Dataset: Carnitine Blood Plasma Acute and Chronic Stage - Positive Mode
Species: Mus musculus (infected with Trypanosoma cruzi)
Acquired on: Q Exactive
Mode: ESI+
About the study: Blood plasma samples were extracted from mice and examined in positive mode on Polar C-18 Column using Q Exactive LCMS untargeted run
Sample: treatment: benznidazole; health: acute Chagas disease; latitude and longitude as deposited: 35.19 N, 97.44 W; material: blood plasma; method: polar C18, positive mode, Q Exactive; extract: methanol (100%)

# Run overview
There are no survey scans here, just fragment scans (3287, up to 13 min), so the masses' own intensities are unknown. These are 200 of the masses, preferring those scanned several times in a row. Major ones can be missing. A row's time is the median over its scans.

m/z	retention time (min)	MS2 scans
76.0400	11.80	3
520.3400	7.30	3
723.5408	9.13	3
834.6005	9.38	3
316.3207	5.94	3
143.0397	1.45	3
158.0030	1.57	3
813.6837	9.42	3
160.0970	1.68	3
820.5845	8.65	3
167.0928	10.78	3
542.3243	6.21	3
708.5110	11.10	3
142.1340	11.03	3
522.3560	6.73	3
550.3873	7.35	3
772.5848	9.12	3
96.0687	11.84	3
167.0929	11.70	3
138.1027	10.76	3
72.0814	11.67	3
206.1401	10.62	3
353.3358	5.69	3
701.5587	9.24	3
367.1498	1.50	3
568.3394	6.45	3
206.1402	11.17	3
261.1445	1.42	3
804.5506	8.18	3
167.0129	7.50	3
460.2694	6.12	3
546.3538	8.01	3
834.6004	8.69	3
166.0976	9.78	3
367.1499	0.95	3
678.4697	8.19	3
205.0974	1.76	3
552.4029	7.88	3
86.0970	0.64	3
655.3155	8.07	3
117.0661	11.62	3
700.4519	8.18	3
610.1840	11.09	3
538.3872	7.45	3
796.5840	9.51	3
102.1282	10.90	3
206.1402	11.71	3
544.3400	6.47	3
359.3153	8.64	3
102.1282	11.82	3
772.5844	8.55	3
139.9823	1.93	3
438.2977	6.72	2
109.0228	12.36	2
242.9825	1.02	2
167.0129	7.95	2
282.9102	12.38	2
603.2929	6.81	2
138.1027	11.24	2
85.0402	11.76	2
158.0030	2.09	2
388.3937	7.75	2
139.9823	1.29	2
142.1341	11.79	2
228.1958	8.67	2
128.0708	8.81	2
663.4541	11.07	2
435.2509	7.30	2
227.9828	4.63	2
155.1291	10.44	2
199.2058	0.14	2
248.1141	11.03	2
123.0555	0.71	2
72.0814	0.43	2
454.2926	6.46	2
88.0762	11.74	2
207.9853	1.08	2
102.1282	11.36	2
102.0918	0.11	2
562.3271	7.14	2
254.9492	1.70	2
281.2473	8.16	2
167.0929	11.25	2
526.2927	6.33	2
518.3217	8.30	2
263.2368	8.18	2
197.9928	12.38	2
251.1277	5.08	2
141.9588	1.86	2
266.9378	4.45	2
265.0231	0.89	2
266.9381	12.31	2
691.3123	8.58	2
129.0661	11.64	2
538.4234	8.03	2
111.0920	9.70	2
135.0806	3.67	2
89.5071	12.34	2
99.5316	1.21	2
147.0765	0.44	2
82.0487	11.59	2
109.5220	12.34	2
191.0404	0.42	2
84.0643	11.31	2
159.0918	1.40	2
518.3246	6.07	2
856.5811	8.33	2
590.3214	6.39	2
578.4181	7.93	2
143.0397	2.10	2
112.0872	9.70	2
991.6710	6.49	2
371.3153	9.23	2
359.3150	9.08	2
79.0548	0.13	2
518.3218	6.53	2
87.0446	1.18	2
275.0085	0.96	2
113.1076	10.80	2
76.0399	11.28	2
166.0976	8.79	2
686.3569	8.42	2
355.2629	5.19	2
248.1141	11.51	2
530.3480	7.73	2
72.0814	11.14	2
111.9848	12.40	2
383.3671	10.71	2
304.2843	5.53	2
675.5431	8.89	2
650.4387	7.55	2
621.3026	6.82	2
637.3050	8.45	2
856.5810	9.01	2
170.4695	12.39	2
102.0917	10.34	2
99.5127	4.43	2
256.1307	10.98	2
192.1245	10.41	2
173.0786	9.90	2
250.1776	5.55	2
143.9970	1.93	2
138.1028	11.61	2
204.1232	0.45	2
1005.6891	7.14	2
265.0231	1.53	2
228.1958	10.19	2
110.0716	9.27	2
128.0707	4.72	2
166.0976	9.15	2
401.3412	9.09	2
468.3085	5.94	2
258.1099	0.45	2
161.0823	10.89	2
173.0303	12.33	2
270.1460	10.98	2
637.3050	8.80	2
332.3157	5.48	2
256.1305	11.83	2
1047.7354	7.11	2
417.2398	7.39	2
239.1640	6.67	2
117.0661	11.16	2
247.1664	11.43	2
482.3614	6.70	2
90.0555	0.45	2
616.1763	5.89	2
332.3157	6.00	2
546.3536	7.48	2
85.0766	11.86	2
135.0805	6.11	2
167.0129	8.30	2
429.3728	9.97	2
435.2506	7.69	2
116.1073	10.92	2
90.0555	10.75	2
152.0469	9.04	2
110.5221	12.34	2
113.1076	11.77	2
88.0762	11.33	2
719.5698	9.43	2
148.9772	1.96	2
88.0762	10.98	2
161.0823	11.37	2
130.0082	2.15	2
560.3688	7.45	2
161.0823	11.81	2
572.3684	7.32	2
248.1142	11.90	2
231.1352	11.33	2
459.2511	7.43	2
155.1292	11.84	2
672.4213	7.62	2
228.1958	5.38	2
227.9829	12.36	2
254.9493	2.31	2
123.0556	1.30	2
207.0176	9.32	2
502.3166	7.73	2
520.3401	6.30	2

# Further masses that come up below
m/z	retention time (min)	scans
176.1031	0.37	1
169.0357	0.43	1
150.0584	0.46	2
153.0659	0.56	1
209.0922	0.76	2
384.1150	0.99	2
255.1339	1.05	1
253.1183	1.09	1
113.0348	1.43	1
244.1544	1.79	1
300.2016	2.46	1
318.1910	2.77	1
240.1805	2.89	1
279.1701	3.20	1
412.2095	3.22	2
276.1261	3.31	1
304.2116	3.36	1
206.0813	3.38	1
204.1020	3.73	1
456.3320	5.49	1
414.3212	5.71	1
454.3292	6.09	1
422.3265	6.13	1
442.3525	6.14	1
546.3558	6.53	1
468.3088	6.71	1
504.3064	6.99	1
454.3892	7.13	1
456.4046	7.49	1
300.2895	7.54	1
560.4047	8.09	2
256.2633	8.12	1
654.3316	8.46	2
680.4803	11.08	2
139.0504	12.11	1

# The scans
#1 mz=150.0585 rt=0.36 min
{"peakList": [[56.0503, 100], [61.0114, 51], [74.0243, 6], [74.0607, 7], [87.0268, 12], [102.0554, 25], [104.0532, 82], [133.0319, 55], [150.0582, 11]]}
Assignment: [M+H]+, C5H11NO2S, CSCCC(N)C(=O)O, Methionine [level 2]. (Organic acids and derivatives > Carboxylic acids and derivatives).
Peak formulas, by exact mass: 150.0582 = precursor; 133.0319 = C5H9O2S+ (loss of NH3); 104.0532 = C4H10NS+ (loss of CH2O2); 102.0554 = C4H8NO2+ (loss of CH4S); 87.0268 = C4H7S+ (loss of CH5NO2); 74.0607 = C3H8NO+ (loss of C2H4OS); 74.0243 = C2H4NO2+ (loss of C3H8S); 61.0114 = C2H5S+ (loss of C3H7NO2); 56.0503 = C3H6N+ (loss of C2H6O2S)

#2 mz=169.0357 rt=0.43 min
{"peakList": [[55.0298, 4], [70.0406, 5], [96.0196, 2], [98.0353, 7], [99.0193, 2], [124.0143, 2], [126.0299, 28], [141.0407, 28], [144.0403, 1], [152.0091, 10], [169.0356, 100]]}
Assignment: Uric acid, C5H4N4O3, [M+H]+, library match (level 2). SMILES O=c1[nH]c(=O)c2[nH]c(=O)[nH]c2[nH]1. Compound class: Organoheterocyclic compounds / Imidazopyrimidines.
Peak formulas, by exact mass: 169.0356 = precursor; 141.0407 = C4H5N4O2+ (loss of CO); 126.0299 = C4H4N3O2+ (loss of HNCO); 124.0143 = C4H2N3O2+ (loss of CH3NO); 99.0193 = C3H3N2O2+ (loss of C2H2N2O); 98.0353 = C3H4N3O+ (loss of C2HNO2); 96.0196 = C3H2N3O+ (loss of C2H3NO2); 55.0298 = C2H3N2+ (loss of C3H2N2O3)

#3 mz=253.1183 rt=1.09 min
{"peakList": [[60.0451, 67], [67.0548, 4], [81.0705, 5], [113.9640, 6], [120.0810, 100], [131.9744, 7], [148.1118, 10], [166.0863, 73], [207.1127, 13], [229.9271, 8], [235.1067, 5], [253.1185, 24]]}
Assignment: [M+H]+ of C12H16N2O4. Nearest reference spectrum Ser-phe, NC(CO)C(=O)NC(Cc1ccccc1)C(=O)O; the fit is partial, so an isomer is as likely. Belongs to Organic acids and derivatives / Carboxylic acids and derivatives.
Peak formulas, by exact mass: 253.1185 = precursor; 207.1127 = C11H15N2O2+ (loss of CH2O2); 166.0863 = C9H12NO2+ (loss of C3H5NO2); 120.0810 = C8H10N+ (loss of C4H7NO4); 81.0705 = C6H9+ (loss of C6H8N2O4); 60.0451 = C2H6NO+ (loss of C10H11NO3)

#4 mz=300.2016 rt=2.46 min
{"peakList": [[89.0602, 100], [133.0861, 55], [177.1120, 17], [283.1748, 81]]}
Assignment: [M+NH4]+ of C12H26O7: Hexaethylene glycol, OCCOCCOCCOCCOCCOCCO. Class: Organooxygen compounds.
Ranked candidates for C12H26O7 [M+NH4]+: Hexaethylene glycol, OCCOCCOCCOCCOCCOCCO, p=94%; other, p=6%
Peak formulas, by exact mass: 283.1748 = C12H27O7+ (loss of NH3); 133.0861 = C6H13O3+ (piece *CCOCCOCCO); 89.0602 = C4H9O2+ (piece *CCOCCO)

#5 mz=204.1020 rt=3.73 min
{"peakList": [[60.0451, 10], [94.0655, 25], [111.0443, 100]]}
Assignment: Tentatively [5-(anilinomethyl)furan-2-yl]methanol, OCc1ccc(CNc2ccccc2)o1 (C12H13NO2, [M+H]+).
Ranked candidates for C12H13NO2 [M+H]+: [5-(anilinomethyl)furan-2-yl]methanol, OCc1ccc(CNc2ccccc2)o1, p=54%; 3-[(phenylamino)methylidene]pentane-2,4-dione, CC(=O)C(=CNc1ccccc1)C(C)=O, p=4%; other, p=42%
Peak formulas, by exact mass: 111.0443 = C6H7O2+ (loss of C6H7N); 94.0655 = C6H8N+ (loss of C6H6O2); 60.0451 = C2H6NO+ (loss of C10H8O)

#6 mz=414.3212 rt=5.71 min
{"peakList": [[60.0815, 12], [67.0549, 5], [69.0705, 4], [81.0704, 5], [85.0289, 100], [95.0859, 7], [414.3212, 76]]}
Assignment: CAR 16:1;O, C23H43NO5, [M+H]+; acylcarnitine by its class-specific fragments.
Peak formulas, by exact mass: 414.3212 = precursor; 95.0859 = C7H11+; 85.0289 = C4H5O2+; 81.0704 = C6H9+; 69.0705 = C5H9+; 67.0549 = C5H7+; 60.0815 = C3H10N+

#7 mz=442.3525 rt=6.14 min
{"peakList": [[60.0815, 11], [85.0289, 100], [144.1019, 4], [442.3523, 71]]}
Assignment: Level 3: CAR 18:1;O | C25H47NO5 | [M+H]+.
Peak formulas, by exact mass: 442.3523 = precursor; 144.1019 = C7H14NO2+; 85.0289 = C4H5O2+; 60.0815 = C3H10N+

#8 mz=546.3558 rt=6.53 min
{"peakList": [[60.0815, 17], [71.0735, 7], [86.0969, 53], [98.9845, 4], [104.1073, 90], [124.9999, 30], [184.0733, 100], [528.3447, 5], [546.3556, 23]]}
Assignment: [M+H]+ of LPC 20:3, C28H52NO7P (rule-based lipid annotation).
Peak formulas, by exact mass: 546.3556 = precursor; 528.3447 = C28H51NO6P+ (loss of H2O); 184.0733 = C5H15NO4P+; 124.9999 = C2H6O4P+; 104.1073 = C5H14NO+; 98.9845 = H4O4P+; 86.0969 = C5H12N+; 60.0815 = C3H10N+

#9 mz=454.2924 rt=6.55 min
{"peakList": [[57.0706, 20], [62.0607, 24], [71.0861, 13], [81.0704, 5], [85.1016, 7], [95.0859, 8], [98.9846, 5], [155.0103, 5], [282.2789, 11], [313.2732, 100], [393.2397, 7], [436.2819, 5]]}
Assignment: LPE 16:0, C21H44NO7P, [M+H]+; lysophosphatidylethanolamine by its class-specific fragments.
Peak formulas, by exact mass: 436.2819 = C21H43NO6P+ (loss of H2O); 393.2397 = C19H38O6P+ (loss of C2H7NO); 282.2789 = C18H36NO+ (loss of C3H9O6P); 155.0103 = C3H8O5P+; 98.9846 = H4O4P+; 95.0859 = C7H11+; 85.1016 = C6H13+; 81.0704 = C6H9+; 71.0861 = C5H11+; 62.0607 = C2H8NO+; 57.0706 = C4H9+

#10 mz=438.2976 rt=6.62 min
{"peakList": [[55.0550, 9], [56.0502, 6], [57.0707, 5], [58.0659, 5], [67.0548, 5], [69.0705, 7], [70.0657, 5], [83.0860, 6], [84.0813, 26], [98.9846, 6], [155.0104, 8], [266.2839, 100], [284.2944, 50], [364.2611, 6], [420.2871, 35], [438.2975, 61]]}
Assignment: Lipid LPE O-16:1 (C21H44NO6P, [M+H]+), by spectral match. Class: ether lysophosphatidylethanolamine.
Peak formulas, by exact mass: 438.2975 = precursor; 420.2871 = C21H43NO5P+ (loss of H2O); 364.2611 = C18H39NO4P+ (loss of C3H6O2); 284.2944 = C18H38NO+ (loss of C3H7O5P); 266.2839 = C18H36N+ (loss of C3H9O6P); 155.0104 = C3H8O5P+; 98.9846 = H4O4P+; 84.0813 = C5H10N+; 83.0860 = C6H11+

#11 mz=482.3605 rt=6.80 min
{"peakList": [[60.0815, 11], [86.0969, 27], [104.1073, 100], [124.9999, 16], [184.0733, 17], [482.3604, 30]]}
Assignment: Lipid LPC O-16:0 (C24H52NO6P, [M+H]+), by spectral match. Compound class: ether lysophosphatidylcholine.
Peak formulas, by exact mass: 482.3604 = precursor; 184.0733 = C5H15NO4P+; 124.9999 = C2H6O4P+; 104.1073 = C5H14NO+; 86.0969 = C5H12N+; 60.0815 = C3H10N+

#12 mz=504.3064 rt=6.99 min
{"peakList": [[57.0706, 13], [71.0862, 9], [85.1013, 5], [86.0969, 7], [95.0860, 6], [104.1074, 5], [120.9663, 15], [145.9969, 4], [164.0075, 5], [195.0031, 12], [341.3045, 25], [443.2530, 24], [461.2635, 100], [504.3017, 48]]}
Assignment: [M+Na]+ of LPE 18:0, C23H48NO7P; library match, given at the level the spectrum supports. Compound class: lysophosphatidylethanolamine.
Peak formulas, by exact mass: 504.3017 = precursor; 461.2635 = C21H43NaO7P+ (loss of C2H5N); 443.2530 = C21H41NaO6P+ (loss of C2H7NO); 341.3045 = C21H41O3+ (loss of C2H7NNaO4P); 195.0031 = C3H9NaO6P+; 104.1074 = C5H14NO+

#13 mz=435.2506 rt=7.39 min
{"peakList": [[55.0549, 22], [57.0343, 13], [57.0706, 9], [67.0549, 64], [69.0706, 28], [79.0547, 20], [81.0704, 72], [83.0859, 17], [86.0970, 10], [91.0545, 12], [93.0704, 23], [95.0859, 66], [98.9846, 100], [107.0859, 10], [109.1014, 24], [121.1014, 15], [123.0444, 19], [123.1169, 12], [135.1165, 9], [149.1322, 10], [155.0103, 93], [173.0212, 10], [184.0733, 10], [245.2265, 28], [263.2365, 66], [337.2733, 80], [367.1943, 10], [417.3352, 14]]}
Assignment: A weak lead: LPA 18:2, C21H39O7P, [M+H]+.
Peak formulas, by exact mass: 337.2733 = C21H37O3+ (loss of H3PO4); 245.2265 = C18H29+; 173.0212 = C3H10O6P+; 155.0103 = C3H8O5P+; 149.1322 = C11H17+; 135.1165 = C10H15+; 123.1169 = C9H15+; 123.0444 = C7H7O2+; 121.1014 = C9H13+; 109.1014 = C8H13+; 107.0859 = C8H11+; 98.9846 = H4O4P+; 95.0859 = C7H11+; 93.0704 = C7H9+; 91.0545 = C7H7+; 83.0859 = C6H11+; 81.0704 = C6H9+; 79.0547 = C6H7+; 69.0706 = C5H9+; 67.0549 = C5H7+; 57.0706 = C4H9+; 57.0343 = C3H5O+; 55.0549 = C4H7+

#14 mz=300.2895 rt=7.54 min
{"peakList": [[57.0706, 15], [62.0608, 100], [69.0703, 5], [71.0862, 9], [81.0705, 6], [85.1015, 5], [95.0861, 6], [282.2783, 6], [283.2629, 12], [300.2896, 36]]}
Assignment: [M+H]+, C18H37NO2, CCCCCCCCCCCCCCCC(=O)NCCO, Palmitoylethanolamide [level 2] Lipid shorthand: NAE 16:0. Chain isomers are possible. Class: Organic acids and derivatives > Carboximidic acids and derivatives.
Peak formulas, by exact mass: 300.2896 = precursor; 283.2629 = C18H35O2+ (loss of NH3); 95.0861 = C7H11+; 85.1015 = C6H13+; 81.0705 = C6H9+; 71.0862 = C5H11+; 69.0703 = C5H9+; 62.0608 = C2H8NO+; 57.0706 = C4H9+

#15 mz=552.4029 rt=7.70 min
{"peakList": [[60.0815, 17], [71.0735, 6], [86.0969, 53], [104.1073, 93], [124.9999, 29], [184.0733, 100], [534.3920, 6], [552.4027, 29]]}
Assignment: LPC 20:0, C28H58NO7P, [M+H]+; lysophosphatidylcholine by its class-specific fragments.
Peak formulas, by exact mass: 552.4027 = precursor; 534.3920 = C28H57NO6P+ (loss of H2O); 184.0733 = C5H15NO4P+; 124.9999 = C2H6O4P+; 104.1073 = C5H14NO+; 86.0969 = C5H12N+; 60.0815 = C3H10N+

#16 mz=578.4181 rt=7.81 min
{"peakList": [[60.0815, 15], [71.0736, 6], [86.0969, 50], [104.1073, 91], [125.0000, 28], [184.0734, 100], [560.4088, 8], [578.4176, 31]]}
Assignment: lysophosphatidylcholine; LPC 22:1; C30H60NO7P; [M+H]+.
Peak formulas, by exact mass: 578.4176 = precursor; 560.4088 = C30H59NO6P+ (loss of H2O); 184.0734 = C5H15NO4P+; 125.0000 = C2H6O4P+; 104.1073 = C5H14NO+; 86.0969 = C5H12N+; 60.0815 = C3H10N+

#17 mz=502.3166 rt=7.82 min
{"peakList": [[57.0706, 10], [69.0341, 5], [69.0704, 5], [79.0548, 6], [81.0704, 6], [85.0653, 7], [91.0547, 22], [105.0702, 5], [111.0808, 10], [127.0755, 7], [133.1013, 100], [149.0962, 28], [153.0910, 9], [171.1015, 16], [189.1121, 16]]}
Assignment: [M+NH4]+ of C29H40O6; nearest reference CCCc1ccc(C2OC(C(O)CO)C3OC(c4ccc(CCC)cc4)OC(CCC)C3O2)cc1, or a close isomer. Compound class: Benzenoids > Benzene and substituted derivatives.
Peak formulas, by exact mass: 189.1121 = C9H17O4+; 171.1015 = C9H15O3+; 153.0910 = C9H13O2+; 149.0962 = C10H13O+; 133.1013 = C10H13+; 105.0702 = C8H9+; 91.0547 = C7H7+; 85.0653 = C5H9O+; 79.0548 = C6H7+

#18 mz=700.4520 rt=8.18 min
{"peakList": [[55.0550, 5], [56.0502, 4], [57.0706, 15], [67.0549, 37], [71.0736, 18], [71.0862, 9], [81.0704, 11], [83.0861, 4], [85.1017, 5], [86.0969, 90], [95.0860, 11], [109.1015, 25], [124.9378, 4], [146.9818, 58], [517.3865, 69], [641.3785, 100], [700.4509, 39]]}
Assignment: Probably PC 27:1;O, C35H68NO9P, as [M+Na]+.
Peak formulas, by exact mass: 700.4509 = precursor; 641.3785 = C32H59NaO9P+ (loss of C3H9N); 517.3865 = C30H54NaO5+ (loss of C5H14NO4P); 146.9818 = C2H5NaO4P+; 109.1015 = C8H13+; 95.0860 = C7H11+; 86.0969 = C5H12N+; 85.1017 = C6H13+; 83.0861 = C6H11+; 81.0704 = C6H9+; 71.0862 = C5H11+; 67.0549 = C5H7+; 57.0706 = C4H9+; 56.0502 = C3H6N+; 55.0550 = C4H7+

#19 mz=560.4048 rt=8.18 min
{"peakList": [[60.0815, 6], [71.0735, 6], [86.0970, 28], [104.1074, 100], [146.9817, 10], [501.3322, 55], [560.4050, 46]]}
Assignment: Probably LPC O-20:0, C28H60NO6P, as [M+Na]+.
Peak formulas, by exact mass: 560.4050 = precursor; 501.3322 = C25H51NaO6P+ (loss of C3H9N); 146.9817 = C2H5NaO4P+; 104.1074 = C5H14NO+; 86.0970 = C5H12N+; 60.0815 = C3H10N+

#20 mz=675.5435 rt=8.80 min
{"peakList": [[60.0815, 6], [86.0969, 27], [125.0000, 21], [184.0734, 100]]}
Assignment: [M+H]+ of SM 32:1;O2, C37H75N2O6P (rule-based lipid annotation).
Peak formulas, by exact mass: 184.0734 = C5H15NO4P+; 125.0000 = C2H6O4P+; 86.0969 = C5H12N+; 60.0815 = C3H10N+

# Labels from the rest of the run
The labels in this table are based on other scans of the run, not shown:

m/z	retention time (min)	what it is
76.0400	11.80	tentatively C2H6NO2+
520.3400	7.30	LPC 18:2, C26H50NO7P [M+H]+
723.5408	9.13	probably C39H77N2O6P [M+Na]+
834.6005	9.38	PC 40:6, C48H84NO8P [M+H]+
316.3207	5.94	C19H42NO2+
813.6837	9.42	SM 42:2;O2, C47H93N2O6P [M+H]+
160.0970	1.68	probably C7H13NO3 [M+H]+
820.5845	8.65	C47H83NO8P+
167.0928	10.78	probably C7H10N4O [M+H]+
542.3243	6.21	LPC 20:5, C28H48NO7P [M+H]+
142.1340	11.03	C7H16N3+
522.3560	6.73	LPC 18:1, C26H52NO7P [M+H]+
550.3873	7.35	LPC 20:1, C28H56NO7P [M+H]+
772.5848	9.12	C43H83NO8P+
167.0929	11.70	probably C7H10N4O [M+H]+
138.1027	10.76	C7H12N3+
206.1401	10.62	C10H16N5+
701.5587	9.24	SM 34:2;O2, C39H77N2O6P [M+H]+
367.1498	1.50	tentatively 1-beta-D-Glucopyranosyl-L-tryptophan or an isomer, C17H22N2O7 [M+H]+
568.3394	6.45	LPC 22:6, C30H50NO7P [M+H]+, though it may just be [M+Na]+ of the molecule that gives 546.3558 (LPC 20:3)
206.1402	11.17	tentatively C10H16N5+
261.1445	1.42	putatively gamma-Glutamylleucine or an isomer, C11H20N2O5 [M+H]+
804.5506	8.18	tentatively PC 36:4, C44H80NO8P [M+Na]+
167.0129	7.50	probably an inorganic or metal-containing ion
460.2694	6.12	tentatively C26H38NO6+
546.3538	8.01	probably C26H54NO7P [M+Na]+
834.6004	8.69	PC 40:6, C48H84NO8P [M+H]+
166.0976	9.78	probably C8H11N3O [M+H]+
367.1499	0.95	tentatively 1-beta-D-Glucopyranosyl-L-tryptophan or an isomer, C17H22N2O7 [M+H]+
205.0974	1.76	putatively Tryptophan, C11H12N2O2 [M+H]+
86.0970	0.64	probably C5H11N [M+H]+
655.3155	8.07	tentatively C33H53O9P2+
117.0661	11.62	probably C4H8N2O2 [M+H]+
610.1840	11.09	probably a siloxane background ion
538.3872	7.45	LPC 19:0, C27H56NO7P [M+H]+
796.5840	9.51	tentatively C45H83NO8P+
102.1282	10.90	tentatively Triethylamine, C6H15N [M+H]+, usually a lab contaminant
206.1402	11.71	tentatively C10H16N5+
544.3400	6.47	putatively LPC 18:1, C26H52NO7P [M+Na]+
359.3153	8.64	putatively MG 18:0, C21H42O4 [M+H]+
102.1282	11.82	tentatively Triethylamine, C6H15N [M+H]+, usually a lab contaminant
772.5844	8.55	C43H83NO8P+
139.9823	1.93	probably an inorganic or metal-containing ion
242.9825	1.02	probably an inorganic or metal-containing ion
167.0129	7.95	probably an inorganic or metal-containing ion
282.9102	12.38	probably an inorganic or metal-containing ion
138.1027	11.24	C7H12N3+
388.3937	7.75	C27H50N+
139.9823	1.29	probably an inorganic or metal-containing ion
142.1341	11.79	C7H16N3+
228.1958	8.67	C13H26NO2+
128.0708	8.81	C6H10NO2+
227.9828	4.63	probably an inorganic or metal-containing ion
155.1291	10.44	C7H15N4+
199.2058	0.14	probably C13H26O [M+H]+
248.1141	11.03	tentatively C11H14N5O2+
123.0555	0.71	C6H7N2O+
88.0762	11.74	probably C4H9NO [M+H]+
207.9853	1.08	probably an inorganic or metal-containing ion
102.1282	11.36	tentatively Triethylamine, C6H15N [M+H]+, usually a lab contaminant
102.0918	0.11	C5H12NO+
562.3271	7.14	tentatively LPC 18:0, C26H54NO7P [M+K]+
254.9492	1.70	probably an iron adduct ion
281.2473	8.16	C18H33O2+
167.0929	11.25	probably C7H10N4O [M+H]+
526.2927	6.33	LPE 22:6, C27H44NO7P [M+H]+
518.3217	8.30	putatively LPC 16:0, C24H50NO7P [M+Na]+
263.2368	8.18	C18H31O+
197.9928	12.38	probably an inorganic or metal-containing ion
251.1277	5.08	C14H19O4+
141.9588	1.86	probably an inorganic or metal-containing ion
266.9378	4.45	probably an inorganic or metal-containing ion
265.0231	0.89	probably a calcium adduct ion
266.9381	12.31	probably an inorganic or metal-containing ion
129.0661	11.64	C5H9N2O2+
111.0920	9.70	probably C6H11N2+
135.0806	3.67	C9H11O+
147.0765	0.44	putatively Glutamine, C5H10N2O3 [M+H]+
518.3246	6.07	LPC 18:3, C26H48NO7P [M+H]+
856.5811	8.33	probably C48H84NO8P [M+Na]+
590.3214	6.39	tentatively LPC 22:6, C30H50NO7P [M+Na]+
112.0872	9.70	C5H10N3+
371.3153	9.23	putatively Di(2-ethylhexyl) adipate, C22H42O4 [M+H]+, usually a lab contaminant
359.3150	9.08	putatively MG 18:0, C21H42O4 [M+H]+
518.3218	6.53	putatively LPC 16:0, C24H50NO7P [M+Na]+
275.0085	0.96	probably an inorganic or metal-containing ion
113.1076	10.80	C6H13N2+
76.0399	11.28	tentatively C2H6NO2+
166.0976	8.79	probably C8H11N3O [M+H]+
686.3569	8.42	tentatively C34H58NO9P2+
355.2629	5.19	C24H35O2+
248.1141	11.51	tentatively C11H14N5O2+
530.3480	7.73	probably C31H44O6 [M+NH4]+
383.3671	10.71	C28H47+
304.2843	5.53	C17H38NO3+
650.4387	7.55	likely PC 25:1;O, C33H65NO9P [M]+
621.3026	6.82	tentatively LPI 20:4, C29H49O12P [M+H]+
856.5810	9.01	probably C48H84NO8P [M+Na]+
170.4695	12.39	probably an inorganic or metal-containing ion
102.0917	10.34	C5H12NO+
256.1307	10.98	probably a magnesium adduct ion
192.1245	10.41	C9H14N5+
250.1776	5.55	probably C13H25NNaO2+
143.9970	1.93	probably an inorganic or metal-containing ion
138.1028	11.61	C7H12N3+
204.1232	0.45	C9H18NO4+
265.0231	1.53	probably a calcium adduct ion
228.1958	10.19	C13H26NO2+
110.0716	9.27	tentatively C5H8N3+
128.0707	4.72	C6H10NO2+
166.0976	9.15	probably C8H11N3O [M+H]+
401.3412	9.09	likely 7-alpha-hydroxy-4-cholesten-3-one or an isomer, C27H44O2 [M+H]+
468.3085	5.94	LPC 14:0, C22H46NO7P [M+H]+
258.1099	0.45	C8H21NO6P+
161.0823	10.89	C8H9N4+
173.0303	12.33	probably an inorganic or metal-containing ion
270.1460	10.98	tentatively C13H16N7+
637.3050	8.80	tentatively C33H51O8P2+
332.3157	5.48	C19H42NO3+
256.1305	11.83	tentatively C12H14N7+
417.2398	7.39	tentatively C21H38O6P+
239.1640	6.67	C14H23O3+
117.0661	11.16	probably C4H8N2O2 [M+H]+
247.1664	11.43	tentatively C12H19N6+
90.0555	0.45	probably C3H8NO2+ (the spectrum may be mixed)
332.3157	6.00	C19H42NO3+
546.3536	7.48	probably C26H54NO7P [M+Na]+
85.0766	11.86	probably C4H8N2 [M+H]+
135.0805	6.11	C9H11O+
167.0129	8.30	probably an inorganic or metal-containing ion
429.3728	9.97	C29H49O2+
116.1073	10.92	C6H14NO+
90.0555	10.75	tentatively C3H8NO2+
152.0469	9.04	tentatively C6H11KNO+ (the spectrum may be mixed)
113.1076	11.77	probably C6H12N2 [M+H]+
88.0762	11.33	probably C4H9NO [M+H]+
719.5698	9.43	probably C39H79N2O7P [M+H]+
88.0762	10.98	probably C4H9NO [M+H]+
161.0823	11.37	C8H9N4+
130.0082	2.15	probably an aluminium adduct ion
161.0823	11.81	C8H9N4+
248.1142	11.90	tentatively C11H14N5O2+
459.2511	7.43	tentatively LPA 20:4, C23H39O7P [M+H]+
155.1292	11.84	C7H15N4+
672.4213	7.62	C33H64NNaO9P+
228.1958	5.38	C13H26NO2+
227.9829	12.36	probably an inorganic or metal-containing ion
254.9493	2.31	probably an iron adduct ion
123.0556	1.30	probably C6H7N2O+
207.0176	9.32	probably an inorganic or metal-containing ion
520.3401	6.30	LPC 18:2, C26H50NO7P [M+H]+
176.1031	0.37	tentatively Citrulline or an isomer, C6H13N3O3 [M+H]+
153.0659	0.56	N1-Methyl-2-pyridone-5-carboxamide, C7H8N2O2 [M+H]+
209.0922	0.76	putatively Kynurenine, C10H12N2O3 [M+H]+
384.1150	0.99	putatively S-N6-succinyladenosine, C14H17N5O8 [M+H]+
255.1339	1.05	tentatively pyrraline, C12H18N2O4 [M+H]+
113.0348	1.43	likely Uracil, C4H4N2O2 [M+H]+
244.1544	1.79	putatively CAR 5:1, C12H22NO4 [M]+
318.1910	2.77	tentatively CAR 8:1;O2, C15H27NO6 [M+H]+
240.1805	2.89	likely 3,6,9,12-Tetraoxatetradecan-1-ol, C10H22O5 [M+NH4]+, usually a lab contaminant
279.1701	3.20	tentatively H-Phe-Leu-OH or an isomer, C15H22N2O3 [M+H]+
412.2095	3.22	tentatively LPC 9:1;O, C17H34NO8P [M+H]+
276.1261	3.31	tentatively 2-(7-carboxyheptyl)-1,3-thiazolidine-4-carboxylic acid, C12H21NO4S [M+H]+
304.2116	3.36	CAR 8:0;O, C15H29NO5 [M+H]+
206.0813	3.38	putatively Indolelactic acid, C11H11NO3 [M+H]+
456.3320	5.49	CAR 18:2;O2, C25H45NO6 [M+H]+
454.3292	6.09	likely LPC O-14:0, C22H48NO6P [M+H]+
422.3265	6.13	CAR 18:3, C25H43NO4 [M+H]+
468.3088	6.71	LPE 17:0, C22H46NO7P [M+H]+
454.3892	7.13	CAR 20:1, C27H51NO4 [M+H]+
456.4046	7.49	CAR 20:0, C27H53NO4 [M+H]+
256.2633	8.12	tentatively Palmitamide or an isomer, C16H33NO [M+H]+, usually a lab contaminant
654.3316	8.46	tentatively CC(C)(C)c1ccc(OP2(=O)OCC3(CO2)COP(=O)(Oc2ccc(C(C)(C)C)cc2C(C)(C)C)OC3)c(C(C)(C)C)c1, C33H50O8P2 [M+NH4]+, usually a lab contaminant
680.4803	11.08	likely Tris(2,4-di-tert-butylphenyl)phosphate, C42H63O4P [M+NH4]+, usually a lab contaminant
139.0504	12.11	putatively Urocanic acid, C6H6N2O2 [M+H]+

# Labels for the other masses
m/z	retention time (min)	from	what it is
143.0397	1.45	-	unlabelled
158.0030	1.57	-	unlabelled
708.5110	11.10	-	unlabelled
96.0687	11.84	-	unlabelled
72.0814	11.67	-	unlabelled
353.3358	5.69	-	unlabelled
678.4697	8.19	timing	probably [M+H]+ of the molecule that gives 700.4519 (likely PC 27:1;O)
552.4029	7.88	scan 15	LPC 20:0, C28H58NO7P [M+H]+
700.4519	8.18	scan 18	likely PC 27:1;O, C35H68NO9P [M+Na]+
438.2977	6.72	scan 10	putatively LPE O-16:1, C21H44NO6P [M+H]+
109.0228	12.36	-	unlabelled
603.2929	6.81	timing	probably [M+H-H2O]+ of the molecule that gives 621.3026 (tentatively LPI 20:4)
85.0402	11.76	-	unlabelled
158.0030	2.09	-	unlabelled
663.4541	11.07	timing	probably [M+H]+ of the molecule that gives 680.4803 (likely Tris(2,4-di-tert-butylphenyl)phosphate), usually a lab contaminant
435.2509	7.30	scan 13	tentatively LPA 18:2, C21H39O7P [M+H]+
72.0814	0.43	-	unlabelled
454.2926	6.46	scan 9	LPE 16:0, C21H44NO7P [M+H]+
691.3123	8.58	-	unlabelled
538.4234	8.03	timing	probably [M+H]+ of the molecule that gives 560.4047 (likely LPC O-20:0)
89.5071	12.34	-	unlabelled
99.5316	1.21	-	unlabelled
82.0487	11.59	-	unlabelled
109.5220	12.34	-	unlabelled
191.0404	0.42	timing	probably [M+2Na-H]+ of the molecule that gives 147.0765 (putatively Glutamine)
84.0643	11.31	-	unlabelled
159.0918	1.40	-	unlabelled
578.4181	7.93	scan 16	LPC 22:1, C30H60NO7P [M+H]+
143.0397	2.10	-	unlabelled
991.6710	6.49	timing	probably [2M+H]+ of the molecule that gives 518.3218 (putatively LPC 16:0)
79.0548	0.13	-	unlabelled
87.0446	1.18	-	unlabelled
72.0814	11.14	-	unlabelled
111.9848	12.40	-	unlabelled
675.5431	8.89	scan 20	SM 32:1;O2, C37H75N2O6P [M+H]+
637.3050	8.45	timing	probably [M+H]+ of the molecule that gives 654.3316 (C33H50O8P2), usually a lab contaminant
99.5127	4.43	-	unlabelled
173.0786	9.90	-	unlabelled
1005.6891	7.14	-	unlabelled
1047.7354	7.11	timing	probably [2M+H]+ of the molecule that gives 562.3271 (tentatively LPC 18:0)
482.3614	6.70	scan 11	putatively LPC O-16:0, C24H52NO6P [M+H]+
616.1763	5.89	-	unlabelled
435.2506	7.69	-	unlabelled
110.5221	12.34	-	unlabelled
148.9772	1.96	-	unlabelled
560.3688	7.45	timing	probably [M+Na]+ of the molecule that gives 538.3872 (LPC 19:0)
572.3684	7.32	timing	probably [M+Na]+ of the molecule that gives 550.3873 (LPC 20:1)
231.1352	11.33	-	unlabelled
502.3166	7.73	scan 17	tentatively CCCc1ccc(C2OC(C(O)CO)C3OC(c4ccc(CCC)cc4)OC(CCC)C3O2)cc1 or an isomer, C29H40O6 [M+NH4]+
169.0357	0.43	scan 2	putatively Uric acid, C5H4N4O3 [M+H]+
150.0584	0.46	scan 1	putatively Methionine, C5H11NO2S [M+H]+
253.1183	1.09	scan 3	tentatively Ser-phe or an isomer, C12H16N2O4 [M+H]+
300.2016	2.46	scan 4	Hexaethylene glycol, C12H26O7 [M+NH4]+, usually a lab contaminant
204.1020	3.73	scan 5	tentatively [5-(anilinomethyl)furan-2-yl]methanol, C12H13NO2 [M+H]+
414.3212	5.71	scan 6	CAR 16:1;O, C23H43NO5 [M+H]+
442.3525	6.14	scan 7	CAR 18:1;O, C25H47NO5 [M+H]+
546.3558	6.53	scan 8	LPC 20:3, C28H52NO7P [M+H]+
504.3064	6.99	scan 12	putatively LPE 18:0, C23H48NO7P [M+Na]+
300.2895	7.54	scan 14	putatively Palmitoylethanolamide or an isomer, C18H37NO2 [M+H]+
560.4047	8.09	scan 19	likely LPC O-20:0, C28H60NO6P [M+Na]+

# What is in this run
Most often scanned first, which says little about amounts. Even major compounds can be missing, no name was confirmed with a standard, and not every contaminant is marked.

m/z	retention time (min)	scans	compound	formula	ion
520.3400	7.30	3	LPC 18:2	C26H50NO7P	[M+H]+
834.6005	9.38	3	PC 40:6	C48H84NO8P	[M+H]+
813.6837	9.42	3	SM 42:2;O2	C47H93N2O6P	[M+H]+
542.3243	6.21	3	LPC 20:5	C28H48NO7P	[M+H]+
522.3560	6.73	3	LPC 18:1	C26H52NO7P	[M+H]+
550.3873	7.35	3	LPC 20:1	C28H56NO7P	[M+H]+
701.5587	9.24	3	SM 34:2;O2	C39H77N2O6P	[M+H]+
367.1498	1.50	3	tentatively 1-beta-D-Glucopyranosyl-L-tryptophan or an isomer	C17H22N2O7	[M+H]+
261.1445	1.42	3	putatively gamma-Glutamylleucine or an isomer	C11H20N2O5	[M+H]+
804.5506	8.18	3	tentatively PC 36:4	C44H80NO8P	[M+Na]+
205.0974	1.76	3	putatively Tryptophan	C11H12N2O2	[M+H]+
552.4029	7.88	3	LPC 20:0	C28H58NO7P	[M+H]+
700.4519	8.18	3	likely PC 27:1;O	C35H68NO9P	[M+Na]+
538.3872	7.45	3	LPC 19:0	C27H56NO7P	[M+H]+
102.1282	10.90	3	tentatively Triethylamine, usually a lab contaminant	C6H15N	[M+H]+
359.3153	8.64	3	putatively MG 18:0	C21H42O4	[M+H]+
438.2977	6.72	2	putatively LPE O-16:1	C21H44NO6P	[M+H]+
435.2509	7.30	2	tentatively LPA 18:2	C21H39O7P	[M+H]+
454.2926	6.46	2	LPE 16:0	C21H44NO7P	[M+H]+
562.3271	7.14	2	tentatively LPC 18:0	C26H54NO7P	[M+K]+
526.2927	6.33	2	LPE 22:6	C27H44NO7P	[M+H]+
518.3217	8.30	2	putatively LPC 16:0	C24H50NO7P	[M+Na]+
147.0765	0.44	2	putatively Glutamine	C5H10N2O3	[M+H]+
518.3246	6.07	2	LPC 18:3	C26H48NO7P	[M+H]+
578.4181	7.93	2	LPC 22:1	C30H60NO7P	[M+H]+
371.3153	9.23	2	putatively Di(2-ethylhexyl) adipate, usually a lab contaminant	C22H42O4	[M+H]+
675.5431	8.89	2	SM 32:1;O2	C37H75N2O6P	[M+H]+
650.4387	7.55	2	likely PC 25:1;O	C33H65NO9P	[M]+
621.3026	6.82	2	tentatively LPI 20:4	C29H49O12P	[M+H]+
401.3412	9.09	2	likely 7-alpha-hydroxy-4-cholesten-3-one or an isomer	C27H44O2	[M+H]+
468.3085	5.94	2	LPC 14:0	C22H46NO7P	[M+H]+
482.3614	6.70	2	putatively LPC O-16:0	C24H52NO6P	[M+H]+
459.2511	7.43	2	tentatively LPA 20:4	C23H39O7P	[M+H]+
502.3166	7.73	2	tentatively CCCc1ccc(C2OC(C(O)CO)C3OC(c4ccc(CCC)cc4)OC(CCC)C3O2)cc1 or an isomer	C29H40O6	[M+NH4]+
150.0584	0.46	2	putatively Methionine	C5H11NO2S	[M+H]+
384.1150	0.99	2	putatively S-N6-succinyladenosine	C14H17N5O8	[M+H]+
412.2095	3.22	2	tentatively LPC 9:1;O	C17H34NO8P	[M+H]+
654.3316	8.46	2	tentatively CC(C)(C)c1ccc(OP2(=O)OCC3(CO2)COP(=O)(Oc2ccc(C(C)(C)C)cc2C(C)(C)C)OC3)c(C(C)(C)C)c1, usually a lab contaminant	C33H50O8P2	[M+NH4]+
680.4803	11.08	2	likely Tris(2,4-di-tert-butylphenyl)phosphate, usually a lab contaminant	C42H63O4P	[M+NH4]+
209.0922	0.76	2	putatively Kynurenine	C10H12N2O3	[M+H]+
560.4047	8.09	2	likely LPC O-20:0	C28H60NO6P	[M+Na]+
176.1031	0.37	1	tentatively Citrulline or an isomer	C6H13N3O3	[M+H]+
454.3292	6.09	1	likely LPC O-14:0	C22H48NO6P	[M+H]+
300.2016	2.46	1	Hexaethylene glycol, usually a lab contaminant	C12H26O7	[M+NH4]+
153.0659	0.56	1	N1-Methyl-2-pyridone-5-carboxamide	C7H8N2O2	[M+H]+
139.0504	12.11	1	putatively Urocanic acid	C6H6N2O2	[M+H]+
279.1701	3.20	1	tentatively H-Phe-Leu-OH or an isomer	C15H22N2O3	[M+H]+
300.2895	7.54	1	putatively Palmitoylethanolamide or an isomer	C18H37NO2	[M+H]+
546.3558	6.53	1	LPC 20:3	C28H52NO7P	[M+H]+
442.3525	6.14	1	CAR 18:1;O	C25H47NO5	[M+H]+
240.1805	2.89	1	likely 3,6,9,12-Tetraoxatetradecan-1-ol, usually a lab contaminant	C10H22O5	[M+NH4]+
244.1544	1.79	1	putatively CAR 5:1	C12H22NO4	[M]+
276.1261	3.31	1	tentatively 2-(7-carboxyheptyl)-1,3-thiazolidine-4-carboxylic acid	C12H21NO4S	[M+H]+
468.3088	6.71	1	LPE 17:0	C22H46NO7P	[M+H]+
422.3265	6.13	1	CAR 18:3	C25H43NO4	[M+H]+
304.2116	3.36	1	CAR 8:0;O	C15H29NO5	[M+H]+
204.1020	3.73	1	tentatively [5-(anilinomethyl)furan-2-yl]methanol	C12H13NO2	[M+H]+
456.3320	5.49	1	CAR 18:2;O2	C25H45NO6	[M+H]+
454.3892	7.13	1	CAR 20:1	C27H51NO4	[M+H]+
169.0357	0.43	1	putatively Uric acid	C5H4N4O3	[M+H]+
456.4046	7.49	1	CAR 20:0	C27H53NO4	[M+H]+
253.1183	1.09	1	tentatively Ser-phe or an isomer	C12H16N2O4	[M+H]+
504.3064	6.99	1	putatively LPE 18:0	C23H48NO7P	[M+Na]+
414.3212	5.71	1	CAR 16:1;O	C23H43NO5	[M+H]+
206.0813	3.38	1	putatively Indolelactic acid	C11H11NO3	[M+H]+
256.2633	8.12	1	tentatively Palmitamide or an isomer, usually a lab contaminant	C16H33NO	[M+H]+
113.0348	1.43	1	likely Uracil	C4H4N2O2	[M+H]+
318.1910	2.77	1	tentatively CAR 8:1;O2	C15H27NO6	[M+H]+
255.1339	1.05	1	tentatively pyrraline	C12H18N2O4	[M+H]+